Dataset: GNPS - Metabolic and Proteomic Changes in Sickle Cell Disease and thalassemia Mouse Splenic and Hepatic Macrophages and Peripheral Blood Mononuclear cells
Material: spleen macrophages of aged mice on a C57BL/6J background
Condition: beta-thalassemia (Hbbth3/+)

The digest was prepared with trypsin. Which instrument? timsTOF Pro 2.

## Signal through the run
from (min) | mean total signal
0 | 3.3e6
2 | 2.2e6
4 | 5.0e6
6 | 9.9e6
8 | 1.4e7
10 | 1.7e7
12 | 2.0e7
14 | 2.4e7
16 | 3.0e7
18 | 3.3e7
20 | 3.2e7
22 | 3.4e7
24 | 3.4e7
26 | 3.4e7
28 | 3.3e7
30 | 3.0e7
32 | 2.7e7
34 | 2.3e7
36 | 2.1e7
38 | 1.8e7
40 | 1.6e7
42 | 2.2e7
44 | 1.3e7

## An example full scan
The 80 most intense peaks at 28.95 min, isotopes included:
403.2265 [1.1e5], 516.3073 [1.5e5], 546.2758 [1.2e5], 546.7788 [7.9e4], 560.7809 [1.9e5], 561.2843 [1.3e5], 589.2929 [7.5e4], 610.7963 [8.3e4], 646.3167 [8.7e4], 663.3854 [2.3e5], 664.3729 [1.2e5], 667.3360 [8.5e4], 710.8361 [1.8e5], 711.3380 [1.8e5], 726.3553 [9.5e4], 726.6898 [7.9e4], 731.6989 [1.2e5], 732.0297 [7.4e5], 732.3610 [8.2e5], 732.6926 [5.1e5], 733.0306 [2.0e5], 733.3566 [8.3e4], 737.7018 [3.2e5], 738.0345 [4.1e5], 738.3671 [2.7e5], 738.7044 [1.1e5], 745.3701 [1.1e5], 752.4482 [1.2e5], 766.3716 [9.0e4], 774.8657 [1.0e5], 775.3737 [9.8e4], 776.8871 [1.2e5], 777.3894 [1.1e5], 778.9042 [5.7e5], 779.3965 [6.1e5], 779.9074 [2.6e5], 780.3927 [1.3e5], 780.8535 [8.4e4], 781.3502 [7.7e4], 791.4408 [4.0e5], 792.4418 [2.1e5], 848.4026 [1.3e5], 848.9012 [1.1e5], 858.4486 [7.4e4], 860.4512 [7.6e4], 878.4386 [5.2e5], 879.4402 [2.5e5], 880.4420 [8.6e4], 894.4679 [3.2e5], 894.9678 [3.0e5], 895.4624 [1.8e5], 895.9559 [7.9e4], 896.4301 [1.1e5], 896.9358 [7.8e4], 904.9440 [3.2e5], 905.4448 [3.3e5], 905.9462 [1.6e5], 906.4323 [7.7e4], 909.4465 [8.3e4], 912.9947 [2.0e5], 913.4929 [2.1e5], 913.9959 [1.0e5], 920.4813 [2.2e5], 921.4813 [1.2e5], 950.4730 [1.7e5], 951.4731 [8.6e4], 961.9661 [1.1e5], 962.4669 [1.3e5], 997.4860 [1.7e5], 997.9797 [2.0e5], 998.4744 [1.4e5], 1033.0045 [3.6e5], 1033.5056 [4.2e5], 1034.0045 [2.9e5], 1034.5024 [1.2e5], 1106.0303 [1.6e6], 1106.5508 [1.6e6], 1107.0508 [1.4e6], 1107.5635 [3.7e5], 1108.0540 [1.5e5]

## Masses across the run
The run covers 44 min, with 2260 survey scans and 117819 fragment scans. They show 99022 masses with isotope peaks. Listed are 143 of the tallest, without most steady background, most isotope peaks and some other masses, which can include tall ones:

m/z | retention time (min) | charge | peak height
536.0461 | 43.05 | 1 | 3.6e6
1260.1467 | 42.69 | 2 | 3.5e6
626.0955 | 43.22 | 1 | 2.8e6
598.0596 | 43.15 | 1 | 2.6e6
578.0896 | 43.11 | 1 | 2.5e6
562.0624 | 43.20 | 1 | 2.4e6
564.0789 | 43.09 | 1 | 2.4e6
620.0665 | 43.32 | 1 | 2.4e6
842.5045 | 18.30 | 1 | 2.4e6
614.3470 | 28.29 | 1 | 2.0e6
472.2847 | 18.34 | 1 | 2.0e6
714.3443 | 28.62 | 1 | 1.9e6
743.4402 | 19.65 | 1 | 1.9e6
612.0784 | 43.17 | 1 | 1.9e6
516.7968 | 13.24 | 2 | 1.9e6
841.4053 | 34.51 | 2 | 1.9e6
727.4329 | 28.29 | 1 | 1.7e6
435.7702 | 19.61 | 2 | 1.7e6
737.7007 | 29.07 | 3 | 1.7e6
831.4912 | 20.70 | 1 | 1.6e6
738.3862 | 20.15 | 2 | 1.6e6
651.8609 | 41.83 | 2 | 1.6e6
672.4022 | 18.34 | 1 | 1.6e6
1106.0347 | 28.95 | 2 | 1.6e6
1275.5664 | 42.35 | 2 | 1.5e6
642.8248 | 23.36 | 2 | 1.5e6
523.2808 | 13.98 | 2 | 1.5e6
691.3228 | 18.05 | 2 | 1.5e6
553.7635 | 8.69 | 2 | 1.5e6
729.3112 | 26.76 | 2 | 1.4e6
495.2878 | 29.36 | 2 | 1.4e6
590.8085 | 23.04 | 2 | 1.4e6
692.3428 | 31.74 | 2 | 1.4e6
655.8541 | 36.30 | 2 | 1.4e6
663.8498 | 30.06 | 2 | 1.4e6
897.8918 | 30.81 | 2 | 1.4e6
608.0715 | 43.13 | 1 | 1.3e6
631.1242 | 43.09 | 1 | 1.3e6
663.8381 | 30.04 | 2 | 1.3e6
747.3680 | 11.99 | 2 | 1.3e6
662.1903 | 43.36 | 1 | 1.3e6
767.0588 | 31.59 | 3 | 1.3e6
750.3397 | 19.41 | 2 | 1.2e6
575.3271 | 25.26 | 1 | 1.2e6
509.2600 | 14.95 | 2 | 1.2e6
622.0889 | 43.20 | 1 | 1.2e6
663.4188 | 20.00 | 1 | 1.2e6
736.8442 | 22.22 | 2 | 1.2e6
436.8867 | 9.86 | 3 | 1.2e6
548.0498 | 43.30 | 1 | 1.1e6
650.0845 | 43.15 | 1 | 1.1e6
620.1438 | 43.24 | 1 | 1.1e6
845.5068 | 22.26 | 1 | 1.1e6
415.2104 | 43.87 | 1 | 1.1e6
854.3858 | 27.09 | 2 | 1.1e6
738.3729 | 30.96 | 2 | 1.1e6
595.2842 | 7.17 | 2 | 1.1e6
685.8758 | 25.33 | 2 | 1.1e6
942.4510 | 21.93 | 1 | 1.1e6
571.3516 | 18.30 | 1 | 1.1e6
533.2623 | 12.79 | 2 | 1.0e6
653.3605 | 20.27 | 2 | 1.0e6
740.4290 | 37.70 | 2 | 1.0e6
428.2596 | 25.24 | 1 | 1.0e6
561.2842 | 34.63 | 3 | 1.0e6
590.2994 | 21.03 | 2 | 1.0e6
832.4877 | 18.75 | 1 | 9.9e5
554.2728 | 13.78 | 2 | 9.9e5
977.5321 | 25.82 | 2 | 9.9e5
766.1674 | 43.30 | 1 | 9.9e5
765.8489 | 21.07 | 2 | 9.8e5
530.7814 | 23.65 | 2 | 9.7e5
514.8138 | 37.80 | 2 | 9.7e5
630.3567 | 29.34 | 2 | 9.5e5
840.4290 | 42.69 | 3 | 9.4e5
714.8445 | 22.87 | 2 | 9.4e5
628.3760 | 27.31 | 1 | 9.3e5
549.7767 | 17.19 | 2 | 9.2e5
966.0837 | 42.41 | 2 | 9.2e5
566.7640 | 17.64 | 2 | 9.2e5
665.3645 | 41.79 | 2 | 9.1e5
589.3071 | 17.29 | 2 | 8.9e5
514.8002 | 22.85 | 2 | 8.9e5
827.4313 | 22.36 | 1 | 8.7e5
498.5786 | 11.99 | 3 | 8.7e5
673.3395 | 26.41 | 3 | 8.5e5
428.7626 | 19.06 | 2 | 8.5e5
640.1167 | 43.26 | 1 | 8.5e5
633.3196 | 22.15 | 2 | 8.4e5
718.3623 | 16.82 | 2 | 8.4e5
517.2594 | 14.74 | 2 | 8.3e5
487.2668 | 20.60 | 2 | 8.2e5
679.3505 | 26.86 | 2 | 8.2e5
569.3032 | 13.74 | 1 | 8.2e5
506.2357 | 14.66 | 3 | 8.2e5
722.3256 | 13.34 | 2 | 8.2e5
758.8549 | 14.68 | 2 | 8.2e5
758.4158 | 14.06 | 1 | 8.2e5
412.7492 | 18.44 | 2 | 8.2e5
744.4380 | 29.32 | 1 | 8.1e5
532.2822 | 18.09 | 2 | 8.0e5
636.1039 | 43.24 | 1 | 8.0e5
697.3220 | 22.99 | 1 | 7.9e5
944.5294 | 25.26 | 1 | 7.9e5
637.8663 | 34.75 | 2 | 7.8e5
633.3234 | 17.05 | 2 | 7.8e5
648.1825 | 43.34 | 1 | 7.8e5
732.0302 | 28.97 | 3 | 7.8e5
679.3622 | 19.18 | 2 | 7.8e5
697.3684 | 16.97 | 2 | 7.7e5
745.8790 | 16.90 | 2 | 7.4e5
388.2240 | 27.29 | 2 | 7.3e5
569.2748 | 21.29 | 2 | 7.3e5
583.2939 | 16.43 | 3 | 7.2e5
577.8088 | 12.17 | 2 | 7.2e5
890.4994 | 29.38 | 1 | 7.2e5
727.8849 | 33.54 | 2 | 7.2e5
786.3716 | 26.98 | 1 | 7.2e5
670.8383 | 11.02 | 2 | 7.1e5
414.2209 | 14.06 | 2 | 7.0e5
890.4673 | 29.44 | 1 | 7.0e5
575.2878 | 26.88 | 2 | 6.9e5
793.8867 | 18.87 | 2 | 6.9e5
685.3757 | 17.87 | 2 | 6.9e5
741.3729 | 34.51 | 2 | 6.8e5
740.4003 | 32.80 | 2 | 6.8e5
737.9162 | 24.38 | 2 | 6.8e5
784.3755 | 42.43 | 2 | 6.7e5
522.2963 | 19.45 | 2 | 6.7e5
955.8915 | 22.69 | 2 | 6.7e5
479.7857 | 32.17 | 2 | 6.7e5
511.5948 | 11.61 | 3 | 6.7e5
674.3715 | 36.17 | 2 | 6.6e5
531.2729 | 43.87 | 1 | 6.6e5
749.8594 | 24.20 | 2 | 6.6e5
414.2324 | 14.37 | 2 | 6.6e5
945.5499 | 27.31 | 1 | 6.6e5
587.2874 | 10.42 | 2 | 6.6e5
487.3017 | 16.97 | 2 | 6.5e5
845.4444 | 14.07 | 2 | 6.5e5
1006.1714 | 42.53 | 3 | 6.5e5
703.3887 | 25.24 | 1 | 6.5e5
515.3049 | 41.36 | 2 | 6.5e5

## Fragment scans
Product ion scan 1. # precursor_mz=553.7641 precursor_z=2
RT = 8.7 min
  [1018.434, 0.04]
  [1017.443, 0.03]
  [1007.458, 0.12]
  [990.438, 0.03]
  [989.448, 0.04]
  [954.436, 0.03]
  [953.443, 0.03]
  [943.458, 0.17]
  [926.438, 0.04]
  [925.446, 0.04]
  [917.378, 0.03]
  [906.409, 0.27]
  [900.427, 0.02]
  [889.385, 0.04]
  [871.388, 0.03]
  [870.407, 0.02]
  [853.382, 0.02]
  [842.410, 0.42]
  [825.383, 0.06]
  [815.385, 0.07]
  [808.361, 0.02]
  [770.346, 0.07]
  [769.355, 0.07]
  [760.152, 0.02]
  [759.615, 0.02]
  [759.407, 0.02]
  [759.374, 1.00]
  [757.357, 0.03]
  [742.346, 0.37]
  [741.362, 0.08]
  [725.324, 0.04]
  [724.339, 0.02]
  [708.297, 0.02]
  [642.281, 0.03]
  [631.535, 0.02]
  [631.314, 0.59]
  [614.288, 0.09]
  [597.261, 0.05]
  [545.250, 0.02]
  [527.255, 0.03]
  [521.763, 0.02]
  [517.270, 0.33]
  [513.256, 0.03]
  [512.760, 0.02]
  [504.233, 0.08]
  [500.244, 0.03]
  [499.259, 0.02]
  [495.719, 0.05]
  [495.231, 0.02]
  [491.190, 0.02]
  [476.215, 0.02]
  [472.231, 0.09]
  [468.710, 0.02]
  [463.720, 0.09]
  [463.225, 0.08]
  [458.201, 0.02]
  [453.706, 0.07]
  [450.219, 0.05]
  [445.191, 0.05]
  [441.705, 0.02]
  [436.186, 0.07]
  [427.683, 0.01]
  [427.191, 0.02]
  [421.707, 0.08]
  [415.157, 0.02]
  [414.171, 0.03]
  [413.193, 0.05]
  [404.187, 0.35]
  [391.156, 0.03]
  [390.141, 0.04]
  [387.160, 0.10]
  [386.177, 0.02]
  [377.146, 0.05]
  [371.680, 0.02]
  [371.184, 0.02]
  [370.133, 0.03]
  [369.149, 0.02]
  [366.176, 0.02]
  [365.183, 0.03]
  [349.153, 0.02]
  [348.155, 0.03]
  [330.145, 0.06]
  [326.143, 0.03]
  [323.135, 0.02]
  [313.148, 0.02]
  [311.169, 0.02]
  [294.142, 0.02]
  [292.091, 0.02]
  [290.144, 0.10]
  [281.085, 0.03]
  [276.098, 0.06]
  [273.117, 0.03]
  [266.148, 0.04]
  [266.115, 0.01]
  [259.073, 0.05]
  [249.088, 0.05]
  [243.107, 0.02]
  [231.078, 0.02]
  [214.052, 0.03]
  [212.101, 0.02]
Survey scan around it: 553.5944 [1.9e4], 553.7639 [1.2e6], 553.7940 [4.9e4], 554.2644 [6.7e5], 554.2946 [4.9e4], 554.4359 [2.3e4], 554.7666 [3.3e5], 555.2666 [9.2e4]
Peak labels: 759.374 y6; 631.314 y5; 842.410 y7-CH4SO; 742.346 y6-NH3; 404.187 y3; 517.270 y4; 906.409 y7; 943.458 y8-CH4SO; 1007.458 y8; 290.144 y2; 387.160 y3-NH3; 472.231 y8-CH4SO++; 614.288 y5-NH3; 741.362 y6-H2O; 421.707 y7-CH4SO++; 504.233 y8++; 453.706 y7++; 276.098 M(ox)Q internal; 330.145 b3-H2O; 495.719 y8-NH3++; 249.088 TM(ox) internal; 377.146 TM(ox)Q internal; 445.191 y7-NH3++; 989.448 y8-H2O; 889.385 y7-NH3; 390.141 M(ox)QN internal; 500.244 y4-NH3; 990.438 y8-NH3; 273.117 y2-NH3; 348.155 b3; 371.184 y6-H2O++; 521.763 p-CH4SO++; 491.190 TM(ox)QN internal; 495.231 y8-H2O++; 386.177 y3-H2O; 458.201 b4-H2O; 476.215 b4; 243.107 QN internal; 499.259 y4-H2O; 231.078 TM(ox)-H2O internal; 545.250 p-NH3++; 371.680 y6-NH3++
Peptide candidates:
  VTM(ox)QNLNDR: 99%
Protein: Keratin, type I cytoskeletal 10 (KRT10, P13645, Homo sapiens) (or a close relative), a common contaminant

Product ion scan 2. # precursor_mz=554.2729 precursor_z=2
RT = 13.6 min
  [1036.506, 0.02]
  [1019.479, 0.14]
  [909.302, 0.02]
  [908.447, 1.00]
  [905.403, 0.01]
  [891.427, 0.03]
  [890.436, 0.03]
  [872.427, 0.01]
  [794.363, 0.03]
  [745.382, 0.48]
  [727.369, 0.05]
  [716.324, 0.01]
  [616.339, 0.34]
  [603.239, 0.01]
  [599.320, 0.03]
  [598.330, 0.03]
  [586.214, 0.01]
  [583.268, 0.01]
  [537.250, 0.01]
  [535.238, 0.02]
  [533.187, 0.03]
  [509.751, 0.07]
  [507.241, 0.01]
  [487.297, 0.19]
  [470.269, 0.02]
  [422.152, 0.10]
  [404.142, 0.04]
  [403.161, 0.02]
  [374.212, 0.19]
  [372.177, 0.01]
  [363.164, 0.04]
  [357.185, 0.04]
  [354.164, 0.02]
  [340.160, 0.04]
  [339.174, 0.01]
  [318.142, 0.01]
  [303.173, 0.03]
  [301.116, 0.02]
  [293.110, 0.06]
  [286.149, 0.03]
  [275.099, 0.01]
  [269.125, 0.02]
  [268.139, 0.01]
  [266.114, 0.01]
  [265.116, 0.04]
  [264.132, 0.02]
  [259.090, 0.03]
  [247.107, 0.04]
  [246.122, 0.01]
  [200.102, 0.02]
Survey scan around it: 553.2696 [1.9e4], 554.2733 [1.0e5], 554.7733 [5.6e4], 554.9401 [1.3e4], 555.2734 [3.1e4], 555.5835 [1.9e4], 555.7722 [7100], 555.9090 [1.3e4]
Peak labels: 908.447 y7; 745.382 y6; 616.339 y5; 374.212 y3; 487.297 y4; 1019.479 y8-NH3; 422.152 YEE internal; 509.751 y8-H2O++; 293.110 YE internal; 727.369 y6-H2O; 357.185 y3-NH3; 404.142 YEE-H2O internal; 363.164 b3; 265.116 YE-CO internal; 286.149 y2-NH3; 303.173 y2; 891.427 y7-NH3; 259.090 EE internal; 598.330 y5-H2O; 599.320 y5-NH3; 890.436 y7-H2O; 535.238 YEEI internal; 200.102 b2; 470.269 y4-NH3; 1036.506 y8; 354.164 EEI-H2O internal; 372.177 EEI internal; 275.099 YE-H2O internal; 716.324 b6-H2O; 603.239 b5-H2O
Peptide candidates:
  AQYEEIAQR: 99%
Protein: Keratin, type II cytoskeletal 2 epidermal (KRT2, P35908, Homo sapiens) (or a close relative), a common contaminant

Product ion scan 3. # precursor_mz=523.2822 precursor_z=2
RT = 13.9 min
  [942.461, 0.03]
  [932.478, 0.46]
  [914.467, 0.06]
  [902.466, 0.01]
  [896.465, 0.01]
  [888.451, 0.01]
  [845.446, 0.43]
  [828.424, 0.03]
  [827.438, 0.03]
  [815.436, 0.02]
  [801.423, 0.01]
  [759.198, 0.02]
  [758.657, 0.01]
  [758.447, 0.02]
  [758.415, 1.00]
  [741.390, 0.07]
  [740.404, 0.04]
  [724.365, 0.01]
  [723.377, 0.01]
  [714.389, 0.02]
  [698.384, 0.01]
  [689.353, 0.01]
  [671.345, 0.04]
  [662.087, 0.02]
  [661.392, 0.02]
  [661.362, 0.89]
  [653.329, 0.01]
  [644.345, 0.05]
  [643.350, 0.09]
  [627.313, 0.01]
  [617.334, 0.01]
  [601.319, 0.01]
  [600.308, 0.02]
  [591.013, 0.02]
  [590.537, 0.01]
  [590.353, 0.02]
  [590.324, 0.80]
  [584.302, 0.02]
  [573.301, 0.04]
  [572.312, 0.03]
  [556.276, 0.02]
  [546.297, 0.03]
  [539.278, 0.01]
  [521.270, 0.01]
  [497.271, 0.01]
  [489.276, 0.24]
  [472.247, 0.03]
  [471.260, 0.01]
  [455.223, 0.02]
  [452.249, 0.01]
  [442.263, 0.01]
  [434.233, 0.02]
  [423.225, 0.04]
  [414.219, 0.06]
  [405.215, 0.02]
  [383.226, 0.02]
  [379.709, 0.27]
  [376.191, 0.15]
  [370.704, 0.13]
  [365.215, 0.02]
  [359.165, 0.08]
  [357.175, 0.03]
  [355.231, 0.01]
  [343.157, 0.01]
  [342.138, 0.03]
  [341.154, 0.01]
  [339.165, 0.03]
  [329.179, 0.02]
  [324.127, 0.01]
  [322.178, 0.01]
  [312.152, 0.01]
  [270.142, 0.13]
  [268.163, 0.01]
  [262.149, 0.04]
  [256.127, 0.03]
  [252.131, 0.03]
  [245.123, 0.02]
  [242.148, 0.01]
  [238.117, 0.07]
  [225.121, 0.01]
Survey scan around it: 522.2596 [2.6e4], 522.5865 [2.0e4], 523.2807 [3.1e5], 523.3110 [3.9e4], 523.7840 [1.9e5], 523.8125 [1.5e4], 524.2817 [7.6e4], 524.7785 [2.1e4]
Peak labels: 758.415 y7; 661.362 y6; 590.324 y5; 932.478 y9; 845.446 y8; 379.709 y7++; 489.276 y4; 376.191 y3; 270.142 b3-H2O; 370.704 y7-H2O++; 643.350 y6-H2O; 359.165 y3-NH3; 238.117 SPA-H2O internal; 741.390 y7-NH3; 914.467 y9-H2O; 414.219 y8-H2O++; 740.404 y7-H2O; 573.301 y5-NH3; 423.225 y8++; 262.149 y2; 828.424 y8-NH3; 256.127 SPA internal; 572.312 y5-H2O; 357.175 SPAT internal; 472.247 y4-NH3; 827.438 y8-H2O; 329.179 TLN internal; 584.302 PATLNS internal; 383.226 PATL internal; 245.123 y2-NH3; 322.178 y6-H2O++; 539.278 b6-H2O; 497.271 PATLN internal; 471.260 y4-H2O
Peptide candidates:
  LSSPATLNSR: 99%
Protein: Trypsin (P00761, Sus scrofa), a common contaminant

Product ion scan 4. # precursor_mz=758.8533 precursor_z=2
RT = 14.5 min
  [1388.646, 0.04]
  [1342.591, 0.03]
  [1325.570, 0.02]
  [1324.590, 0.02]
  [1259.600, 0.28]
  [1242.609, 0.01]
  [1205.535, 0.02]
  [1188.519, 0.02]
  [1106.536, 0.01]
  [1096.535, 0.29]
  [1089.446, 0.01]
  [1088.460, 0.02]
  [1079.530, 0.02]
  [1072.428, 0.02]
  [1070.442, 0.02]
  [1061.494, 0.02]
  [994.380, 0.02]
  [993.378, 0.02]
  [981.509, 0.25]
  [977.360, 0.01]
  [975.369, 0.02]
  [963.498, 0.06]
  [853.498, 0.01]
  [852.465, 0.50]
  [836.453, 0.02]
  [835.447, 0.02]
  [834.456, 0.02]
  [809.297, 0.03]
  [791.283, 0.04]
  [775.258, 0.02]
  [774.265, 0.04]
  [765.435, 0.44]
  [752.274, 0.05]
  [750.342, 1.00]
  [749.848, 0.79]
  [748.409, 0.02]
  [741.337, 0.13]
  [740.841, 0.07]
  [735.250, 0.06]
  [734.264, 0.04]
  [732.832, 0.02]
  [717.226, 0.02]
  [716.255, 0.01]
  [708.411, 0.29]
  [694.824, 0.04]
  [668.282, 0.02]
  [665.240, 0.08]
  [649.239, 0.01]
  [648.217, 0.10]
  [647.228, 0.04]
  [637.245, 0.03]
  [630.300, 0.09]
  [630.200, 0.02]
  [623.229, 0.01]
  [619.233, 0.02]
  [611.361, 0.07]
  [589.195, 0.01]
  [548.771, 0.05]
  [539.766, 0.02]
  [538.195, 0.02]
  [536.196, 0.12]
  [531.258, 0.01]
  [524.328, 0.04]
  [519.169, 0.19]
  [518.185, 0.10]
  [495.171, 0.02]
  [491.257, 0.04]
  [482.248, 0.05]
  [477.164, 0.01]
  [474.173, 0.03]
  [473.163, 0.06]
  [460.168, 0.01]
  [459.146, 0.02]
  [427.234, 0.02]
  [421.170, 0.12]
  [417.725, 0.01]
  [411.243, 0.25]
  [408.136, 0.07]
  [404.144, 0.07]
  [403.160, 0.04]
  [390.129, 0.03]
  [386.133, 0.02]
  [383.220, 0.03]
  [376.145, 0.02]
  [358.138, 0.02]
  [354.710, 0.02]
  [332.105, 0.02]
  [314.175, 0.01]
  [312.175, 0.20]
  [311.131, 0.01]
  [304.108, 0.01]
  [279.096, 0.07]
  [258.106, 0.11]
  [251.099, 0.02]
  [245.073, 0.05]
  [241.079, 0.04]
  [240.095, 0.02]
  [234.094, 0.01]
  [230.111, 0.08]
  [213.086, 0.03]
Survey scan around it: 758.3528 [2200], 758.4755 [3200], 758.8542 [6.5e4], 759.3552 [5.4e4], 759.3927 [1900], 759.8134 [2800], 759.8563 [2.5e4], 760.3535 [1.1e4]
Peak labels: 750.342 p-NH3++; 749.848 p-H2O++; 852.465 y8; 765.435 y7; 708.411 y6; 1096.535 y10; 1259.600 y11; 411.243 y3; 981.509 y9; 312.175 y2; 519.169 b4-NH3; 421.170 b3; 536.196 b4; 258.106 b2; 518.185 b4-H2O; 648.217 b5-NH3; 630.300 y11++; 665.240 b5; 230.111 a2; 611.361 y5; 404.144 b3-NH3; 408.136 EYD internal; 279.096 YD internal; 735.250 b6-NH3; 963.498 y9-H2O; 752.274 b6; 548.771 y10++; 482.248 y9-H2O++; 734.264 b6-H2O; 403.160 b3-H2O; 491.257 y9++; 241.079 b2-NH3; 524.328 y4; 647.228 b5-H2O; 791.283 b7-H2O; 1388.646 y12; 694.824 y12++; 383.220 y7++; 1342.591 b12; 809.297 b7; 390.129 EYD-H2O internal; 637.245 a5; 834.456 y8-H2O; 1325.570 b12-NH3; 332.105 DES internal; 1205.535 b11; 495.171 YDES internal; 539.766 y10-H2O++; 354.710 y6++; 240.095 b2-H2O; 748.409 y7-NH3; 1088.460 b10-H2O; 975.369 b9-H2O; 993.378 b9; 835.447 y8-NH3; 1324.590 b12-H2O; 1089.446 b10-NH3
Peptide candidates:
  QEYDESGPSIVHR: 99%
Protein: Actin, cytoplasmic 2 (Actg1, P63260) (or a close relative)

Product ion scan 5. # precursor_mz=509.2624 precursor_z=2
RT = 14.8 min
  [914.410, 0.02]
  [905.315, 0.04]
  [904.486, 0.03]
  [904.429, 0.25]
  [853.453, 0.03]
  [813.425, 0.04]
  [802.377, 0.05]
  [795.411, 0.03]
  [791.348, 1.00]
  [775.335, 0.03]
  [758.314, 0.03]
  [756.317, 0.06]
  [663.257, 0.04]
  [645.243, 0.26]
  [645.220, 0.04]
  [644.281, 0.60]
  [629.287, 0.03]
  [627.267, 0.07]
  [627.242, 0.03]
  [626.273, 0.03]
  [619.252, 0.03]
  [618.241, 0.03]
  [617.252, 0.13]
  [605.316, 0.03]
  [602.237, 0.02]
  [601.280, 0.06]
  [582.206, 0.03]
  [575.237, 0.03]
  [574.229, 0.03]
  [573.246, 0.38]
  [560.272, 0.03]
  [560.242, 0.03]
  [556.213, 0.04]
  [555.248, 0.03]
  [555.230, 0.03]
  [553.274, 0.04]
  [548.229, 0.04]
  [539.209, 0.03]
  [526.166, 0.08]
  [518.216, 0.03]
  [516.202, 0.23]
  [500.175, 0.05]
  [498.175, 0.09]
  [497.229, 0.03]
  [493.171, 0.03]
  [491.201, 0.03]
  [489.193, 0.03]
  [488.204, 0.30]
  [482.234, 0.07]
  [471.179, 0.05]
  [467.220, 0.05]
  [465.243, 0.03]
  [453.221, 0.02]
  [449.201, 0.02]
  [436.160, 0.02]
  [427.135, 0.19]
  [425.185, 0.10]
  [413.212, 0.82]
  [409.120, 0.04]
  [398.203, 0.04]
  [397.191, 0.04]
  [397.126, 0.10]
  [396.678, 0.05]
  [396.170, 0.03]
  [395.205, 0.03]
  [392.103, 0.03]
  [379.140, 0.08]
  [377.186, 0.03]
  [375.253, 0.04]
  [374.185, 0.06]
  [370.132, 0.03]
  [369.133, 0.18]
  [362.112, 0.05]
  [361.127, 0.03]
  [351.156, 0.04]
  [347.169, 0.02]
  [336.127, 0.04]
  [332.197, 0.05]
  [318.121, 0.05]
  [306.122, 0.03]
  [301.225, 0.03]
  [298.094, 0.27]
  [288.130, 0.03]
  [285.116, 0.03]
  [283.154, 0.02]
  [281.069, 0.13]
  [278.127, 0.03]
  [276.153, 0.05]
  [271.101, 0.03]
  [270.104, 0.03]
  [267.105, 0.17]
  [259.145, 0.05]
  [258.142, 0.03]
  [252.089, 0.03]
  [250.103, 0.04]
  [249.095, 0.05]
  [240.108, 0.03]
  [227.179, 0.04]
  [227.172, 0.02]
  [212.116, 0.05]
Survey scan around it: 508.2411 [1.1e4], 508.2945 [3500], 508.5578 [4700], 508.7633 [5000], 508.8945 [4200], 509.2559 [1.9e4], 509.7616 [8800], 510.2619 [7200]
Peak labels: 791.348 y6; 413.212 y3; 644.281 y5; 573.246 y4; 298.094 C(cam)H internal; 904.429 y7; 516.202 FAC(cam)H internal; 369.133 AC(cam)H internal; 498.175 AC(cam)HE internal; 379.140 FAC(cam) internal; 627.267 y5-NH3; 276.153 y2; 332.197 IFA internal; 227.179 b2; 556.213 y4-NH3; 555.230 y4-H2O; 605.316 b5; 626.273 y5-H2O; 258.142 y2-H2O; 395.205 y3-H2O
Peptide candidates:
  LIFAC(cam)HEK: 99%
Protein: Protein S100-A9 (S100a9, P31725)

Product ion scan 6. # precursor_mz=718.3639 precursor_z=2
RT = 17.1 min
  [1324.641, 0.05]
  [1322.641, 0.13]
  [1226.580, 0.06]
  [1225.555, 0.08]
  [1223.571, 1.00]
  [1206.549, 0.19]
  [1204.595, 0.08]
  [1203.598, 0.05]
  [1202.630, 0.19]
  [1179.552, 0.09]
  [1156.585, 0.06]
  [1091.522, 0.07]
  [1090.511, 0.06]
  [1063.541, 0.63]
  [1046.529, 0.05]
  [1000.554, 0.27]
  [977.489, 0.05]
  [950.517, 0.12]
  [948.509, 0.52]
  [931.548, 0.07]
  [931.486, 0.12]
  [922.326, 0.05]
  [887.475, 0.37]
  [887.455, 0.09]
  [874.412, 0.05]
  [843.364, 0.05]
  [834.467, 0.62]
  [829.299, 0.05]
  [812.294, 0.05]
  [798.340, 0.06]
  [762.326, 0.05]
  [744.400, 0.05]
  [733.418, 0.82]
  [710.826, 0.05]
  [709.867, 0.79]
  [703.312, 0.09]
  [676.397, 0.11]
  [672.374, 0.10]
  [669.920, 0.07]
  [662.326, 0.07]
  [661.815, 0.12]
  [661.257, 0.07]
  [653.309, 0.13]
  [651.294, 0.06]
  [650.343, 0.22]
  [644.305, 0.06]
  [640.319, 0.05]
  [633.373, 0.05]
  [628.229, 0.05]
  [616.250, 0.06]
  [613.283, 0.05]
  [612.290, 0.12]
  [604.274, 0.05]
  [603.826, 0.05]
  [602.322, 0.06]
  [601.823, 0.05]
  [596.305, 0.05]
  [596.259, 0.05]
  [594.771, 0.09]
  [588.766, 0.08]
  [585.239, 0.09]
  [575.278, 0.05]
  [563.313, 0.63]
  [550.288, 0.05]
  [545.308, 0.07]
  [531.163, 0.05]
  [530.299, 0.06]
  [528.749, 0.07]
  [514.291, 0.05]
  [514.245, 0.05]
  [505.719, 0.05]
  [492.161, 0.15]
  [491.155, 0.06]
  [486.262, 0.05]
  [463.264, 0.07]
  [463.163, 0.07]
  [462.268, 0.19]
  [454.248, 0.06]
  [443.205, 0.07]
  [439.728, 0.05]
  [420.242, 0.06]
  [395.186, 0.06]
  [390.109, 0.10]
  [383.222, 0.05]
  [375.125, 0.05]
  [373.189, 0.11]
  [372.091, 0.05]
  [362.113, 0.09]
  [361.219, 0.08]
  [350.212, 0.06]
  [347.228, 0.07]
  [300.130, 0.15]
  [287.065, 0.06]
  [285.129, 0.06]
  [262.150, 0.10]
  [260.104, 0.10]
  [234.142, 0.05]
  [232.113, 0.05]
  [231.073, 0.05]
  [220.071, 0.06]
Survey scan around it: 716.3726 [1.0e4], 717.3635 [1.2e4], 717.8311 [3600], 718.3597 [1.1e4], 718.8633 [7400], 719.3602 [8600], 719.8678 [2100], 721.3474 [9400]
Peak labels: 1223.571 y11; 733.418 y7; 1063.541 y10; 563.313 y5; 834.467 y8; 948.509 y9; 1206.549 y11-NH3; 462.268 y4; 653.309 y12-NH3++; 1322.641 y12; 661.815 y12++; 612.290 y11++; 931.486 y9-NH3; 373.189 b3; 676.397 y6; 260.104 VC(cam) internal; 262.150 y2; 390.109 C(cam)DN internal; 585.239 b5-NH3; 703.312 b6; 361.219 y3; 545.308 y5-H2O; 491.155 C(cam)DNT internal; 1156.585 b11-H2O; 232.113 VC(cam)-CO internal
Peptide candidates:
  IVC(cam)DNTGITTVSR: 99%
Protein: Eosinophil peroxidase (Epx, P49290)

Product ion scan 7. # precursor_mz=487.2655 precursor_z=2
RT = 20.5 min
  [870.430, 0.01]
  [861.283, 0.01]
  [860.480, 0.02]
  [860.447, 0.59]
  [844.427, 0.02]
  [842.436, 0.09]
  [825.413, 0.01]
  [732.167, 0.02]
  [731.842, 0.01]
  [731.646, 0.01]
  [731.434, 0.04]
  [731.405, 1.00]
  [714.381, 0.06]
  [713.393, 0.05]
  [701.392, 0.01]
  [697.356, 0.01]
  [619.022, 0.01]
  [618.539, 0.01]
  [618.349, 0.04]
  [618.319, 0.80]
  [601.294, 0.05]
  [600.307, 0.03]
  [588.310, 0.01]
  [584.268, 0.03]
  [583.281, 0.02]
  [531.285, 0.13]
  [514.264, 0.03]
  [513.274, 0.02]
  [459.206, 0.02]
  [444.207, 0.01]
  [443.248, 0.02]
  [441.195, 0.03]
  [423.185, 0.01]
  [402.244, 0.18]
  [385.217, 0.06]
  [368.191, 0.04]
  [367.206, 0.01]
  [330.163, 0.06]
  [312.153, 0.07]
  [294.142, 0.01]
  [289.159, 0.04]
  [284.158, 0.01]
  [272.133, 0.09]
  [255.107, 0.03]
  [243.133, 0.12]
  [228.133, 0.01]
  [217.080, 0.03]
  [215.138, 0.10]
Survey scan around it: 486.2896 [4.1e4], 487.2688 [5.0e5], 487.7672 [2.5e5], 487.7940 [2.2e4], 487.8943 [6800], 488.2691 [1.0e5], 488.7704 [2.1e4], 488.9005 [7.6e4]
Peak labels: 731.405 y6; 618.319 y5; 860.447 y7; 402.244 y3; 531.285 y4; 243.133 b2; 215.138 a2; 842.436 y7-H2O; 272.133 y2-NH3; 312.153 EIS-H2O internal; 385.217 y3-NH3; 330.163 EIS internal; 714.381 y6-NH3; 601.294 y5-NH3; 713.393 y6-H2O; 289.159 y2; 600.307 y5-H2O; 217.080 SE internal; 514.264 y4-NH3; 459.206 EISE internal; 513.274 y4-H2O; 443.248 b4; 444.207 SELN internal; 228.133 LN internal
Peptide candidates:
  IEISELNR: 99%
Protein: Keratin, type II cytoskeletal 1 (KRT1, P04264, Homo sapiens) (or a close relative), a common contaminant

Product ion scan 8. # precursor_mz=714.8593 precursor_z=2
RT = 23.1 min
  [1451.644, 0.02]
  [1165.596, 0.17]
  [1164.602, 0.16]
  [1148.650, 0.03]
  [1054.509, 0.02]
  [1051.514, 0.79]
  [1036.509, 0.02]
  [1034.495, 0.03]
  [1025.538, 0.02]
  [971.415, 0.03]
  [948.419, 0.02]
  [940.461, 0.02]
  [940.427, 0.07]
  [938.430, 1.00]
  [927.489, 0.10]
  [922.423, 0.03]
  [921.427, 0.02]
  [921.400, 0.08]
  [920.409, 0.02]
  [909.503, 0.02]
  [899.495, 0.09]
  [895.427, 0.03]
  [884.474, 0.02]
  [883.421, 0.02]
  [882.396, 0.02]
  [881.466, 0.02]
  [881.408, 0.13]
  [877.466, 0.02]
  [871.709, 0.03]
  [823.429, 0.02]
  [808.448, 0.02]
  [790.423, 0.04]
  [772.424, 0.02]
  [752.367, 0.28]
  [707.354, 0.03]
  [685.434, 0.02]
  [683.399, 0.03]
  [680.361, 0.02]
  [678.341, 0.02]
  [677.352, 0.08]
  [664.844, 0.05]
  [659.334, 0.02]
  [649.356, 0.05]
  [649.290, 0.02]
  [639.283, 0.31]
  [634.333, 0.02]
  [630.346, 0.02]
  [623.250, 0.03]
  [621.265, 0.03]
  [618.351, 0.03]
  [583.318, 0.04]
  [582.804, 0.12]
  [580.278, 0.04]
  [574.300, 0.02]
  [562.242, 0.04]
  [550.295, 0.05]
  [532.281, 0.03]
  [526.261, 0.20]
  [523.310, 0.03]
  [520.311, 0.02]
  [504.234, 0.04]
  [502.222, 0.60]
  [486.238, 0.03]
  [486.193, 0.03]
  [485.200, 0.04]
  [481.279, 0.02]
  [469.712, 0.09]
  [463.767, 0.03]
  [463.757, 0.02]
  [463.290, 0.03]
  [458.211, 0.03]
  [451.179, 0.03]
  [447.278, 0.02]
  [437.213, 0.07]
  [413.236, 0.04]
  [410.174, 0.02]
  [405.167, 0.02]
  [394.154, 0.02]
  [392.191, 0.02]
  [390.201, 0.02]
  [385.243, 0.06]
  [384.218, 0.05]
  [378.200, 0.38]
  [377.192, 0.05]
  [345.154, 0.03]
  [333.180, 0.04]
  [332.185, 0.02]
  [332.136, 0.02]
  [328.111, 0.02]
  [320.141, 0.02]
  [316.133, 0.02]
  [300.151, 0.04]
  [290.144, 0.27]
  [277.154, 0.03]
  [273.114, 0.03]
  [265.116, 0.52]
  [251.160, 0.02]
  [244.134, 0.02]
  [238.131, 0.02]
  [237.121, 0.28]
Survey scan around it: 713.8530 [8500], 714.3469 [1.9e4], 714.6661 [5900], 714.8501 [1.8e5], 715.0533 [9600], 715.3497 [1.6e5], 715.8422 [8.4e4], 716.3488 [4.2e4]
Peak labels: 938.430 y8; 1051.514 y9; 502.222 y4; 265.116 b2; 378.200 b3; 639.283 y5; 752.367 y6; 237.121 a2; 290.144 y2; 526.261 y9++; 1165.596 y10 isotope; 1164.602 y10; 881.408 y7; 582.804 y10++; 927.489 b8; 899.495 a8; 469.712 y8++; 921.400 y8-NH3; 677.352 b6; 437.213 GELH internal; 649.356 a6; 790.423 b7; 413.236 IIGE internal; 485.200 y4-NH3; 277.154 YI internal; 621.265 y5-H2O; 1034.495 y9-NH3; 659.334 b6-H2O; 920.409 y8-H2O; 772.424 b7-H2O; 405.167 y3; 328.111 PDD internal
Peptide candidates:
  TYIIGELHPDDR: 99%
Protein: Cytochrome b5 (Cyb5a, P56395)

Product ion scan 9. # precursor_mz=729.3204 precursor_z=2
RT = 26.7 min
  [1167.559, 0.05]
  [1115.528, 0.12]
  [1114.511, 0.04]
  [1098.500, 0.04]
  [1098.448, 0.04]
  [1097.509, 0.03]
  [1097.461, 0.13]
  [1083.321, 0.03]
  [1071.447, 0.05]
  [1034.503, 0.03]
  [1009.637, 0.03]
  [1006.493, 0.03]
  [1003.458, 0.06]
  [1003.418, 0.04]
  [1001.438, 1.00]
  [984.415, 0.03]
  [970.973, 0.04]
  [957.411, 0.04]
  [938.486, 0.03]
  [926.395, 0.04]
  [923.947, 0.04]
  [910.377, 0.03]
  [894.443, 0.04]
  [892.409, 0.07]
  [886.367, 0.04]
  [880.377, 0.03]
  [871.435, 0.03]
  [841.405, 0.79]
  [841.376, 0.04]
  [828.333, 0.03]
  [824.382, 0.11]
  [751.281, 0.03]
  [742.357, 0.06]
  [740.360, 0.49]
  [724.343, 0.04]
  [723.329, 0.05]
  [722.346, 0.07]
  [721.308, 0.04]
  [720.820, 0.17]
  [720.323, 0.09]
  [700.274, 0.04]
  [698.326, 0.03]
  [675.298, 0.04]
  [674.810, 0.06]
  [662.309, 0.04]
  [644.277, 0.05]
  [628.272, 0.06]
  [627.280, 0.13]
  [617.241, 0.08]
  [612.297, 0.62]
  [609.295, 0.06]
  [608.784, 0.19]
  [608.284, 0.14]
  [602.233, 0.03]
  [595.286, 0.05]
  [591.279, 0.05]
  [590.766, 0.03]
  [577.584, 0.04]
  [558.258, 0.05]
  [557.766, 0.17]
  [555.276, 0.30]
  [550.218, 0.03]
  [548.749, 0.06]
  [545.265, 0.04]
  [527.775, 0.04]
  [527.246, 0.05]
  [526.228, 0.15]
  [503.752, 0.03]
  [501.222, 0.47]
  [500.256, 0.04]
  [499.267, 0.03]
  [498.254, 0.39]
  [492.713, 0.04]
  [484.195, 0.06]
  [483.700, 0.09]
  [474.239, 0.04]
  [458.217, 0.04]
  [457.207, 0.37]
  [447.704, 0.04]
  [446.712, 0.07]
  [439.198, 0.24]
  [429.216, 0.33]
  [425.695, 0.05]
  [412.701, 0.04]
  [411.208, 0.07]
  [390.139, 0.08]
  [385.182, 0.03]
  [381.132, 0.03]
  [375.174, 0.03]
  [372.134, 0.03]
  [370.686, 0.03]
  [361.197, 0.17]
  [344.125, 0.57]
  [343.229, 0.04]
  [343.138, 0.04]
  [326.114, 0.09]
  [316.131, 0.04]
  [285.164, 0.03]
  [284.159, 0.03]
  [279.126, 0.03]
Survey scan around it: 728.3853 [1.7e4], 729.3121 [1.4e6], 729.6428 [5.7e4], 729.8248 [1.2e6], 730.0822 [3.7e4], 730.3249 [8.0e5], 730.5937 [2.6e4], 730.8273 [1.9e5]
Peak labels: 1001.438 y8; 841.405 y7; 612.297 y5; 344.125 b3; 740.360 y6; 501.222 y8++; 498.254 y3; 457.207 b4; 429.216 a4; 555.276 y4; 439.198 b4-H2O; 608.784 y10++ isotope; 361.197 y2; 557.766 y9++; 720.820 p-NH3++; 608.284 y10++; 1097.461 b10; 824.382 y7-NH3; 720.323 p-H2O++; 326.114 b3-H2O; 617.241 b5; 548.749 y9-H2O++; 723.329 y6-NH3; 492.713 y8-NH3++; 412.701 y7-NH3++; 316.131 a3; 1114.511 y9; 700.274 b6-H2O; 474.239 VTLC(cam) internal; 984.415 y8-NH3; 1097.509 y9-NH3; 370.686 y6++; 828.333 b7-H2O
Peptide candidates:
  C(pyrocam)VTLC(cam)TQGGHWR: 75%
  other: 25%
Protein: Bone marrow proteoglycan (Prg2, Q61878), if the peptide is right

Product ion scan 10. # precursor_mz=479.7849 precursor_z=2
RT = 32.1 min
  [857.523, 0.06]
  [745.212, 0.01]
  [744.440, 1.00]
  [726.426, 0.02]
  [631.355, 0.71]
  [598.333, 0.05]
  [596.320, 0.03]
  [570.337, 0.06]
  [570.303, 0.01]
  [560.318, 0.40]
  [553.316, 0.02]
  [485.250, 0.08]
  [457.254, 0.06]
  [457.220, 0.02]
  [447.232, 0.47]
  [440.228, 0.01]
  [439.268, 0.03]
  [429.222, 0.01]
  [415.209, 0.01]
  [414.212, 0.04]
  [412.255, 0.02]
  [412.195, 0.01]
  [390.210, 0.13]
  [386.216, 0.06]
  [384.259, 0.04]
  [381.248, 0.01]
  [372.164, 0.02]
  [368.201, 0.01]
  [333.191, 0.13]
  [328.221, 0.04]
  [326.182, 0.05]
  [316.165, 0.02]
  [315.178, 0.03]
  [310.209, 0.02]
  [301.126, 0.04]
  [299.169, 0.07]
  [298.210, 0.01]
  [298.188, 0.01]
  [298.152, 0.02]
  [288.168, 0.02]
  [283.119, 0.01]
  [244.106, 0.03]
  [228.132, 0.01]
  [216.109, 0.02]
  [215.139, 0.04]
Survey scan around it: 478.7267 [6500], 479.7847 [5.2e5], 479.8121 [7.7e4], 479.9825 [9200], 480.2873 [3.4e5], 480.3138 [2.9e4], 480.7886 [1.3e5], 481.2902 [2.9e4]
Peak labels: 744.440 y7; 631.355 y6; 447.232 y4; 560.318 y5; 390.210 y3; 333.191 y2; 299.169 AIGG internal; 857.523 y8; 328.221 b3; 414.212 IGGW internal; 215.139 b2; 244.106 GW internal; 316.165 y2-NH3; 310.209 b3-H2O; 429.222 y4-H2O; 381.248 b4-H2O; 228.132 IGG internal; 298.210 LLA internal
Peptide candidates:
  TLLAIGGWK: 99%
Protein: Chitinase-like protein 3 (Chil3, O35744) (or a close relative)

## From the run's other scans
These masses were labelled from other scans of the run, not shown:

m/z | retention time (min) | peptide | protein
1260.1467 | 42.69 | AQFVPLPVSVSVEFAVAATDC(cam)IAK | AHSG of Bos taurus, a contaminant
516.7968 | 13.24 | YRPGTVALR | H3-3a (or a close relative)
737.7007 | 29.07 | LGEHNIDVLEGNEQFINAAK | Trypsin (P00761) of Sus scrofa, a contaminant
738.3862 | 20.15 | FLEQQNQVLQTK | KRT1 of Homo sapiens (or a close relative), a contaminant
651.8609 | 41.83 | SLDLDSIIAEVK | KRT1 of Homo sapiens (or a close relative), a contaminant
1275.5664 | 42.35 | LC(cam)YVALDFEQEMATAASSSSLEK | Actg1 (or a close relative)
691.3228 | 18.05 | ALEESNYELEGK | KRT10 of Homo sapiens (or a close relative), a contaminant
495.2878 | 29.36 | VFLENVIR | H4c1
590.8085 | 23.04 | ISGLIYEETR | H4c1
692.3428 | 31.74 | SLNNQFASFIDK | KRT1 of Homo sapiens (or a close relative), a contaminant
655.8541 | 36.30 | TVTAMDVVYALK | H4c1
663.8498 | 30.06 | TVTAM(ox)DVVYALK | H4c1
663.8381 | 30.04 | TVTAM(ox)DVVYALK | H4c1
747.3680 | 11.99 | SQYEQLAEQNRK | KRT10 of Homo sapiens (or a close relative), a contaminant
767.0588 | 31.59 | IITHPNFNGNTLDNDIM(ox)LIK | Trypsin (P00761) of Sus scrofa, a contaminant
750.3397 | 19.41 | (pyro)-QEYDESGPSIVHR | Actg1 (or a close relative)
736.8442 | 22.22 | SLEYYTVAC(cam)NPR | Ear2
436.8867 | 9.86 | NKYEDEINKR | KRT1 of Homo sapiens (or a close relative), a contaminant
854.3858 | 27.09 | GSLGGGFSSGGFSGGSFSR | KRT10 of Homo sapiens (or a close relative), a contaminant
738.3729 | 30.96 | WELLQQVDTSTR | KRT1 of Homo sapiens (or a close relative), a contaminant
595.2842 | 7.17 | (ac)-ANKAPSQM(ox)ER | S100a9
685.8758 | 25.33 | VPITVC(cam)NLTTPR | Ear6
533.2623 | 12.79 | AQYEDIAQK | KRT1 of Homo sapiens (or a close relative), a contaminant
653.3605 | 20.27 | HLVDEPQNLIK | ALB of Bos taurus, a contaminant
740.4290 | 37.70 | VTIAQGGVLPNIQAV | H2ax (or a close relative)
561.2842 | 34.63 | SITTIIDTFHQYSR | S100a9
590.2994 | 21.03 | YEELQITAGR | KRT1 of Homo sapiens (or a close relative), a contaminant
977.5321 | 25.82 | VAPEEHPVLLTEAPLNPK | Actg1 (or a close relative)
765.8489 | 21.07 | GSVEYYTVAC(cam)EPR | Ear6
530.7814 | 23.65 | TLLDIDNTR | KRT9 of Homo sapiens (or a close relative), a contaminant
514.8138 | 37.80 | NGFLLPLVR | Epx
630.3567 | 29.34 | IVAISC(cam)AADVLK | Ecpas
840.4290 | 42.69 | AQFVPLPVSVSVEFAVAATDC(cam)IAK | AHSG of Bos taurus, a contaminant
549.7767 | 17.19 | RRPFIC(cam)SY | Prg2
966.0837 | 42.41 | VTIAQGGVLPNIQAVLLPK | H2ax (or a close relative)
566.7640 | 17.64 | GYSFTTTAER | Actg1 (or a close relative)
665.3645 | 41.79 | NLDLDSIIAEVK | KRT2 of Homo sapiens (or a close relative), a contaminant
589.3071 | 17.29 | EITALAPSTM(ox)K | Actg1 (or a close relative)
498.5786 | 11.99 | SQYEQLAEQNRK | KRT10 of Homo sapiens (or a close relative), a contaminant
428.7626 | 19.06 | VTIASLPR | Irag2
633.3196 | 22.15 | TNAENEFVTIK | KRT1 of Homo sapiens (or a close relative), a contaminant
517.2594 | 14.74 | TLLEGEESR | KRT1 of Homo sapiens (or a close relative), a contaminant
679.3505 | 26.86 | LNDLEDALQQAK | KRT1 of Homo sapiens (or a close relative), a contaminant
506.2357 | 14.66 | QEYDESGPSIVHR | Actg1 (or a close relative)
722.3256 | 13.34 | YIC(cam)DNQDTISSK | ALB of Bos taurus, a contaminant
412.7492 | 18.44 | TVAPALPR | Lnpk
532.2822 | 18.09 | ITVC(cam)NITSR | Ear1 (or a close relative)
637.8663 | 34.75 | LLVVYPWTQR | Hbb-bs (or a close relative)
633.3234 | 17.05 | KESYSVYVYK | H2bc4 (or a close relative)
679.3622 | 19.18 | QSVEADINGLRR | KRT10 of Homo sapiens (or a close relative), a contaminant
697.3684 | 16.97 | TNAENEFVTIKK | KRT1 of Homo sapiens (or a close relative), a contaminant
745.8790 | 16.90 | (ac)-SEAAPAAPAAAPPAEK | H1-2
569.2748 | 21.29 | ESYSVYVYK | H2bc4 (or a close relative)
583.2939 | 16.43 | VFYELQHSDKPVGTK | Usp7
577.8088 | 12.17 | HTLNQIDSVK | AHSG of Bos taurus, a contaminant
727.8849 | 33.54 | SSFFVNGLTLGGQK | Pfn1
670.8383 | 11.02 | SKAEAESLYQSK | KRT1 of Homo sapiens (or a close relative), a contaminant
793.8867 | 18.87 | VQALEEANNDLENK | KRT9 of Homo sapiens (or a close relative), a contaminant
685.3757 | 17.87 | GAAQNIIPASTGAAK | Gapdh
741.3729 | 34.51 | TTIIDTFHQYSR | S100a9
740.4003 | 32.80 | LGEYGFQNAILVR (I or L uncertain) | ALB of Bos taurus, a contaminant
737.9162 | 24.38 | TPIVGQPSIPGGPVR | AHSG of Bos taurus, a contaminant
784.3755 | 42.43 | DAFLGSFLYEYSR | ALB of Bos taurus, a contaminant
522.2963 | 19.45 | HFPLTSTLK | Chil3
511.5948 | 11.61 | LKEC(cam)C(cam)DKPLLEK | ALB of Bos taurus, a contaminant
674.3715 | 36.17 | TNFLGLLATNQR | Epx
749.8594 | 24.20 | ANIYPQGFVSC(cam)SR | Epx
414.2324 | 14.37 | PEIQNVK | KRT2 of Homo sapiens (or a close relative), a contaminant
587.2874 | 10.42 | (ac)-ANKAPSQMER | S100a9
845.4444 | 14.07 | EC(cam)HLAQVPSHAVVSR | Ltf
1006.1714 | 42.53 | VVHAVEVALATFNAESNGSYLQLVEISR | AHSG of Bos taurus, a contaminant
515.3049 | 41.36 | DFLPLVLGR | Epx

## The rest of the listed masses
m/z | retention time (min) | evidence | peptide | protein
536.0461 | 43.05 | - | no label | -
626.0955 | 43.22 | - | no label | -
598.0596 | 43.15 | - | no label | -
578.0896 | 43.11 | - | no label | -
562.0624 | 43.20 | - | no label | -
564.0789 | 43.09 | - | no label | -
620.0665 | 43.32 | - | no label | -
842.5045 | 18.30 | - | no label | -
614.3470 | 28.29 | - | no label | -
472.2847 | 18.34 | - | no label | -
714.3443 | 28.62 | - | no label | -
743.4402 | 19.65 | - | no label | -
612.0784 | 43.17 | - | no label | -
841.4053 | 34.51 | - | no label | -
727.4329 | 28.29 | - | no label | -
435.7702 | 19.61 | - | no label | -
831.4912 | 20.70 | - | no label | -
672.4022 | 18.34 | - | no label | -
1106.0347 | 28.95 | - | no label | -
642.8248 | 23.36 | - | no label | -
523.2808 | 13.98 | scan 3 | LSSPATLNSR | Trypsin (P00761) of Sus scrofa, a contaminant
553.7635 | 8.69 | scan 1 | VTM(ox)QNLNDR | KRT10 of Homo sapiens (or a close relative), a contaminant
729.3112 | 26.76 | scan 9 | C(pyrocam)VTLC(cam)TQGGHWR (uncertain) | Prg2, if the peptide is right
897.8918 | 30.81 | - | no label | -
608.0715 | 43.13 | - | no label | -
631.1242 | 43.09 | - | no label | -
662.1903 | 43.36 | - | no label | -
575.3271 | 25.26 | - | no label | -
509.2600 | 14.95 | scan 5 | LIFAC(cam)HEK | S100a9
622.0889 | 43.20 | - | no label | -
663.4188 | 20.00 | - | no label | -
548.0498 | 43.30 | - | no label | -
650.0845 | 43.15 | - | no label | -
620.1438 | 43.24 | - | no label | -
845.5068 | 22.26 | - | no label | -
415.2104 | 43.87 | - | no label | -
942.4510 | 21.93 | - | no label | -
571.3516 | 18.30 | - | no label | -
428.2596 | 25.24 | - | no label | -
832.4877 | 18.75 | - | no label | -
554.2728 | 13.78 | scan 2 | AQYEEIAQR | KRT2 of Homo sapiens (or a close relative), a contaminant
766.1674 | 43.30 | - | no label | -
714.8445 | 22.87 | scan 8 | TYIIGELHPDDR | Cyb5a
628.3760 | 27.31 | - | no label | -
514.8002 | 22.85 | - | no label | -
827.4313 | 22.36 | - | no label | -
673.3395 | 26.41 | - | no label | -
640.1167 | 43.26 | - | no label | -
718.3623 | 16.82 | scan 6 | IVC(cam)DNTGITTVSR | Epx
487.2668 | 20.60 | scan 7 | IEISELNR | KRT1 of Homo sapiens (or a close relative), a contaminant
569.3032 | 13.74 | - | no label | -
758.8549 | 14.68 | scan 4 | QEYDESGPSIVHR | Actg1 (or a close relative)
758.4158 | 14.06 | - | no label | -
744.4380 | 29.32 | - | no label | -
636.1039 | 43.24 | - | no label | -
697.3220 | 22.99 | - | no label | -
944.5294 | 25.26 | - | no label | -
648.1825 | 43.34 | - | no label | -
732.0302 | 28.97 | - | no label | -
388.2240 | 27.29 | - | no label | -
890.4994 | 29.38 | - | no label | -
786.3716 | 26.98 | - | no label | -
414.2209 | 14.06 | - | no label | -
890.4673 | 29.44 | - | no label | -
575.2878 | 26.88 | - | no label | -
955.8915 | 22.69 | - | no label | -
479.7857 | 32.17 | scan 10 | TLLAIGGWK | Chil3 (or a close relative)
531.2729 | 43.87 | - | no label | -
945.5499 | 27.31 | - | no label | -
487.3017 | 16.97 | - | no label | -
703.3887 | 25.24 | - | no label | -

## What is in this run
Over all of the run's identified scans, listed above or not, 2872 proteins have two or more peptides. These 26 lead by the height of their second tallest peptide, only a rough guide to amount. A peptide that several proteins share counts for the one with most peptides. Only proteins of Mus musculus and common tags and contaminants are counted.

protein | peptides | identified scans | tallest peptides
Keratin, type II cytoskeletal 1 (KRT1, P04264, Homo sapiens), a common contaminant | 77 | 491 | 1.6e6 1.6e6 1.4e6
Actin, cytoplasmic 2 (Actg1, P63260) | 81 | 789 | 1.5e6 1.5e6 1.2e6
Keratin, type I cytoskeletal 10 (KRT10, P13645, Homo sapiens), a common contaminant | 60 | 425 | 1.5e6 1.5e6 1.3e6
Trypsin (P00761, Sus scrofa), a common contaminant | 29 | 291 | 1.8e6 1.5e6 1.3e6
Histone H4 (H4c1, P62806) | 27 | 278 | 1.7e6 1.4e6 1.4e6
Bone marrow proteoglycan (Prg2, Q61878) | 24 | 136 | 1.4e6 1.4e6 1.1e6
Protein S100-A9 (S100a9, P31725) | 24 | 257 | 1.9e6 1.2e6 1.1e6
Albumin (ALB, P02769, Bos taurus), a common contaminant | 83 | 658 | 2.7e6 1.1e6 1.0e6
Histone H2AX (H2ax, P27661) (or a close relative) | 12 | 114 | 1.2e6 1.0e6 9.7e5
Ear6 protein (Ear6, Q923L7) | 16 | 100 | 1.1e6 9.8e5 1.4e5
Keratin, type II cytoskeletal 2 epidermal (KRT2, P35908, Homo sapiens), a common contaminant | 62 | 298 | 9.9e5 9.4e5 9.1e5
Alpha-2-HS-glycoprotein (AHSG, P12763, Bos taurus), a common contaminant | 30 | 258 | 1.0e6 9.4e5 7.2e5
Eosinophil peroxidase (Epx, P49290) | 63 | 357 | 9.7e5 8.4e5 6.6e5
Eosinophil cationic protein 1 (Ear1, P97426) | 16 | 68 | 9.8e5 8.0e5 4.3e5
Histone H1.2 (H1-2, P15864) | 12 | 77 | 8.4e5 7.4e5 5.5e5
Histone H2B type 1-C/E/G (H2bc4, Q6ZWY9) (or a close relative) | 16 | 122 | 7.8e5 7.3e5 6.7e5
Keratin, type I cytoskeletal 9 (KRT9, P35527, Homo sapiens), a common contaminant | 54 | 294 | 9.7e5 6.9e5 6.2e5
Glyceraldehyde-3-phosphate dehydrogenase (Gapdh, P16858) | 41 | 292 | 9.5e5 6.9e5 6.2e5
Chitinase-like protein 3 (Chil3, O35744) | 32 | 163 | 6.7e5 6.7e5 6.1e5
Cathelicidin antimicrobial peptide (Camp, P51437) | 9 | 49 | 5.3e5 4.9e5 9.1e4
Beta-globin (Hbb-bs, A8DUK4) | 23 | 178 | 7.8e5 4.6e5 3.9e5
Lactotransferrin (Ltf, P08071) | 83 | 404 | 6.5e5 4.5e5 4.5e5
Transketolase (Tkt, P40142) | 45 | 221 | 4.5e5 4.2e5 2.8e5
Histone H1.5 (H1-5, P43276) | 13 | 52 | 4.4e5 4.2e5 3.1e5
Histone H3.3 (H3-3a, P84244) (or a close relative) | 9 | 41 | 1.9e6 4.1e5 1.6e5
Alpha-enolase (Eno1, P17182) | 36 | 169 | 4.6e5 3.9e5 3.9e5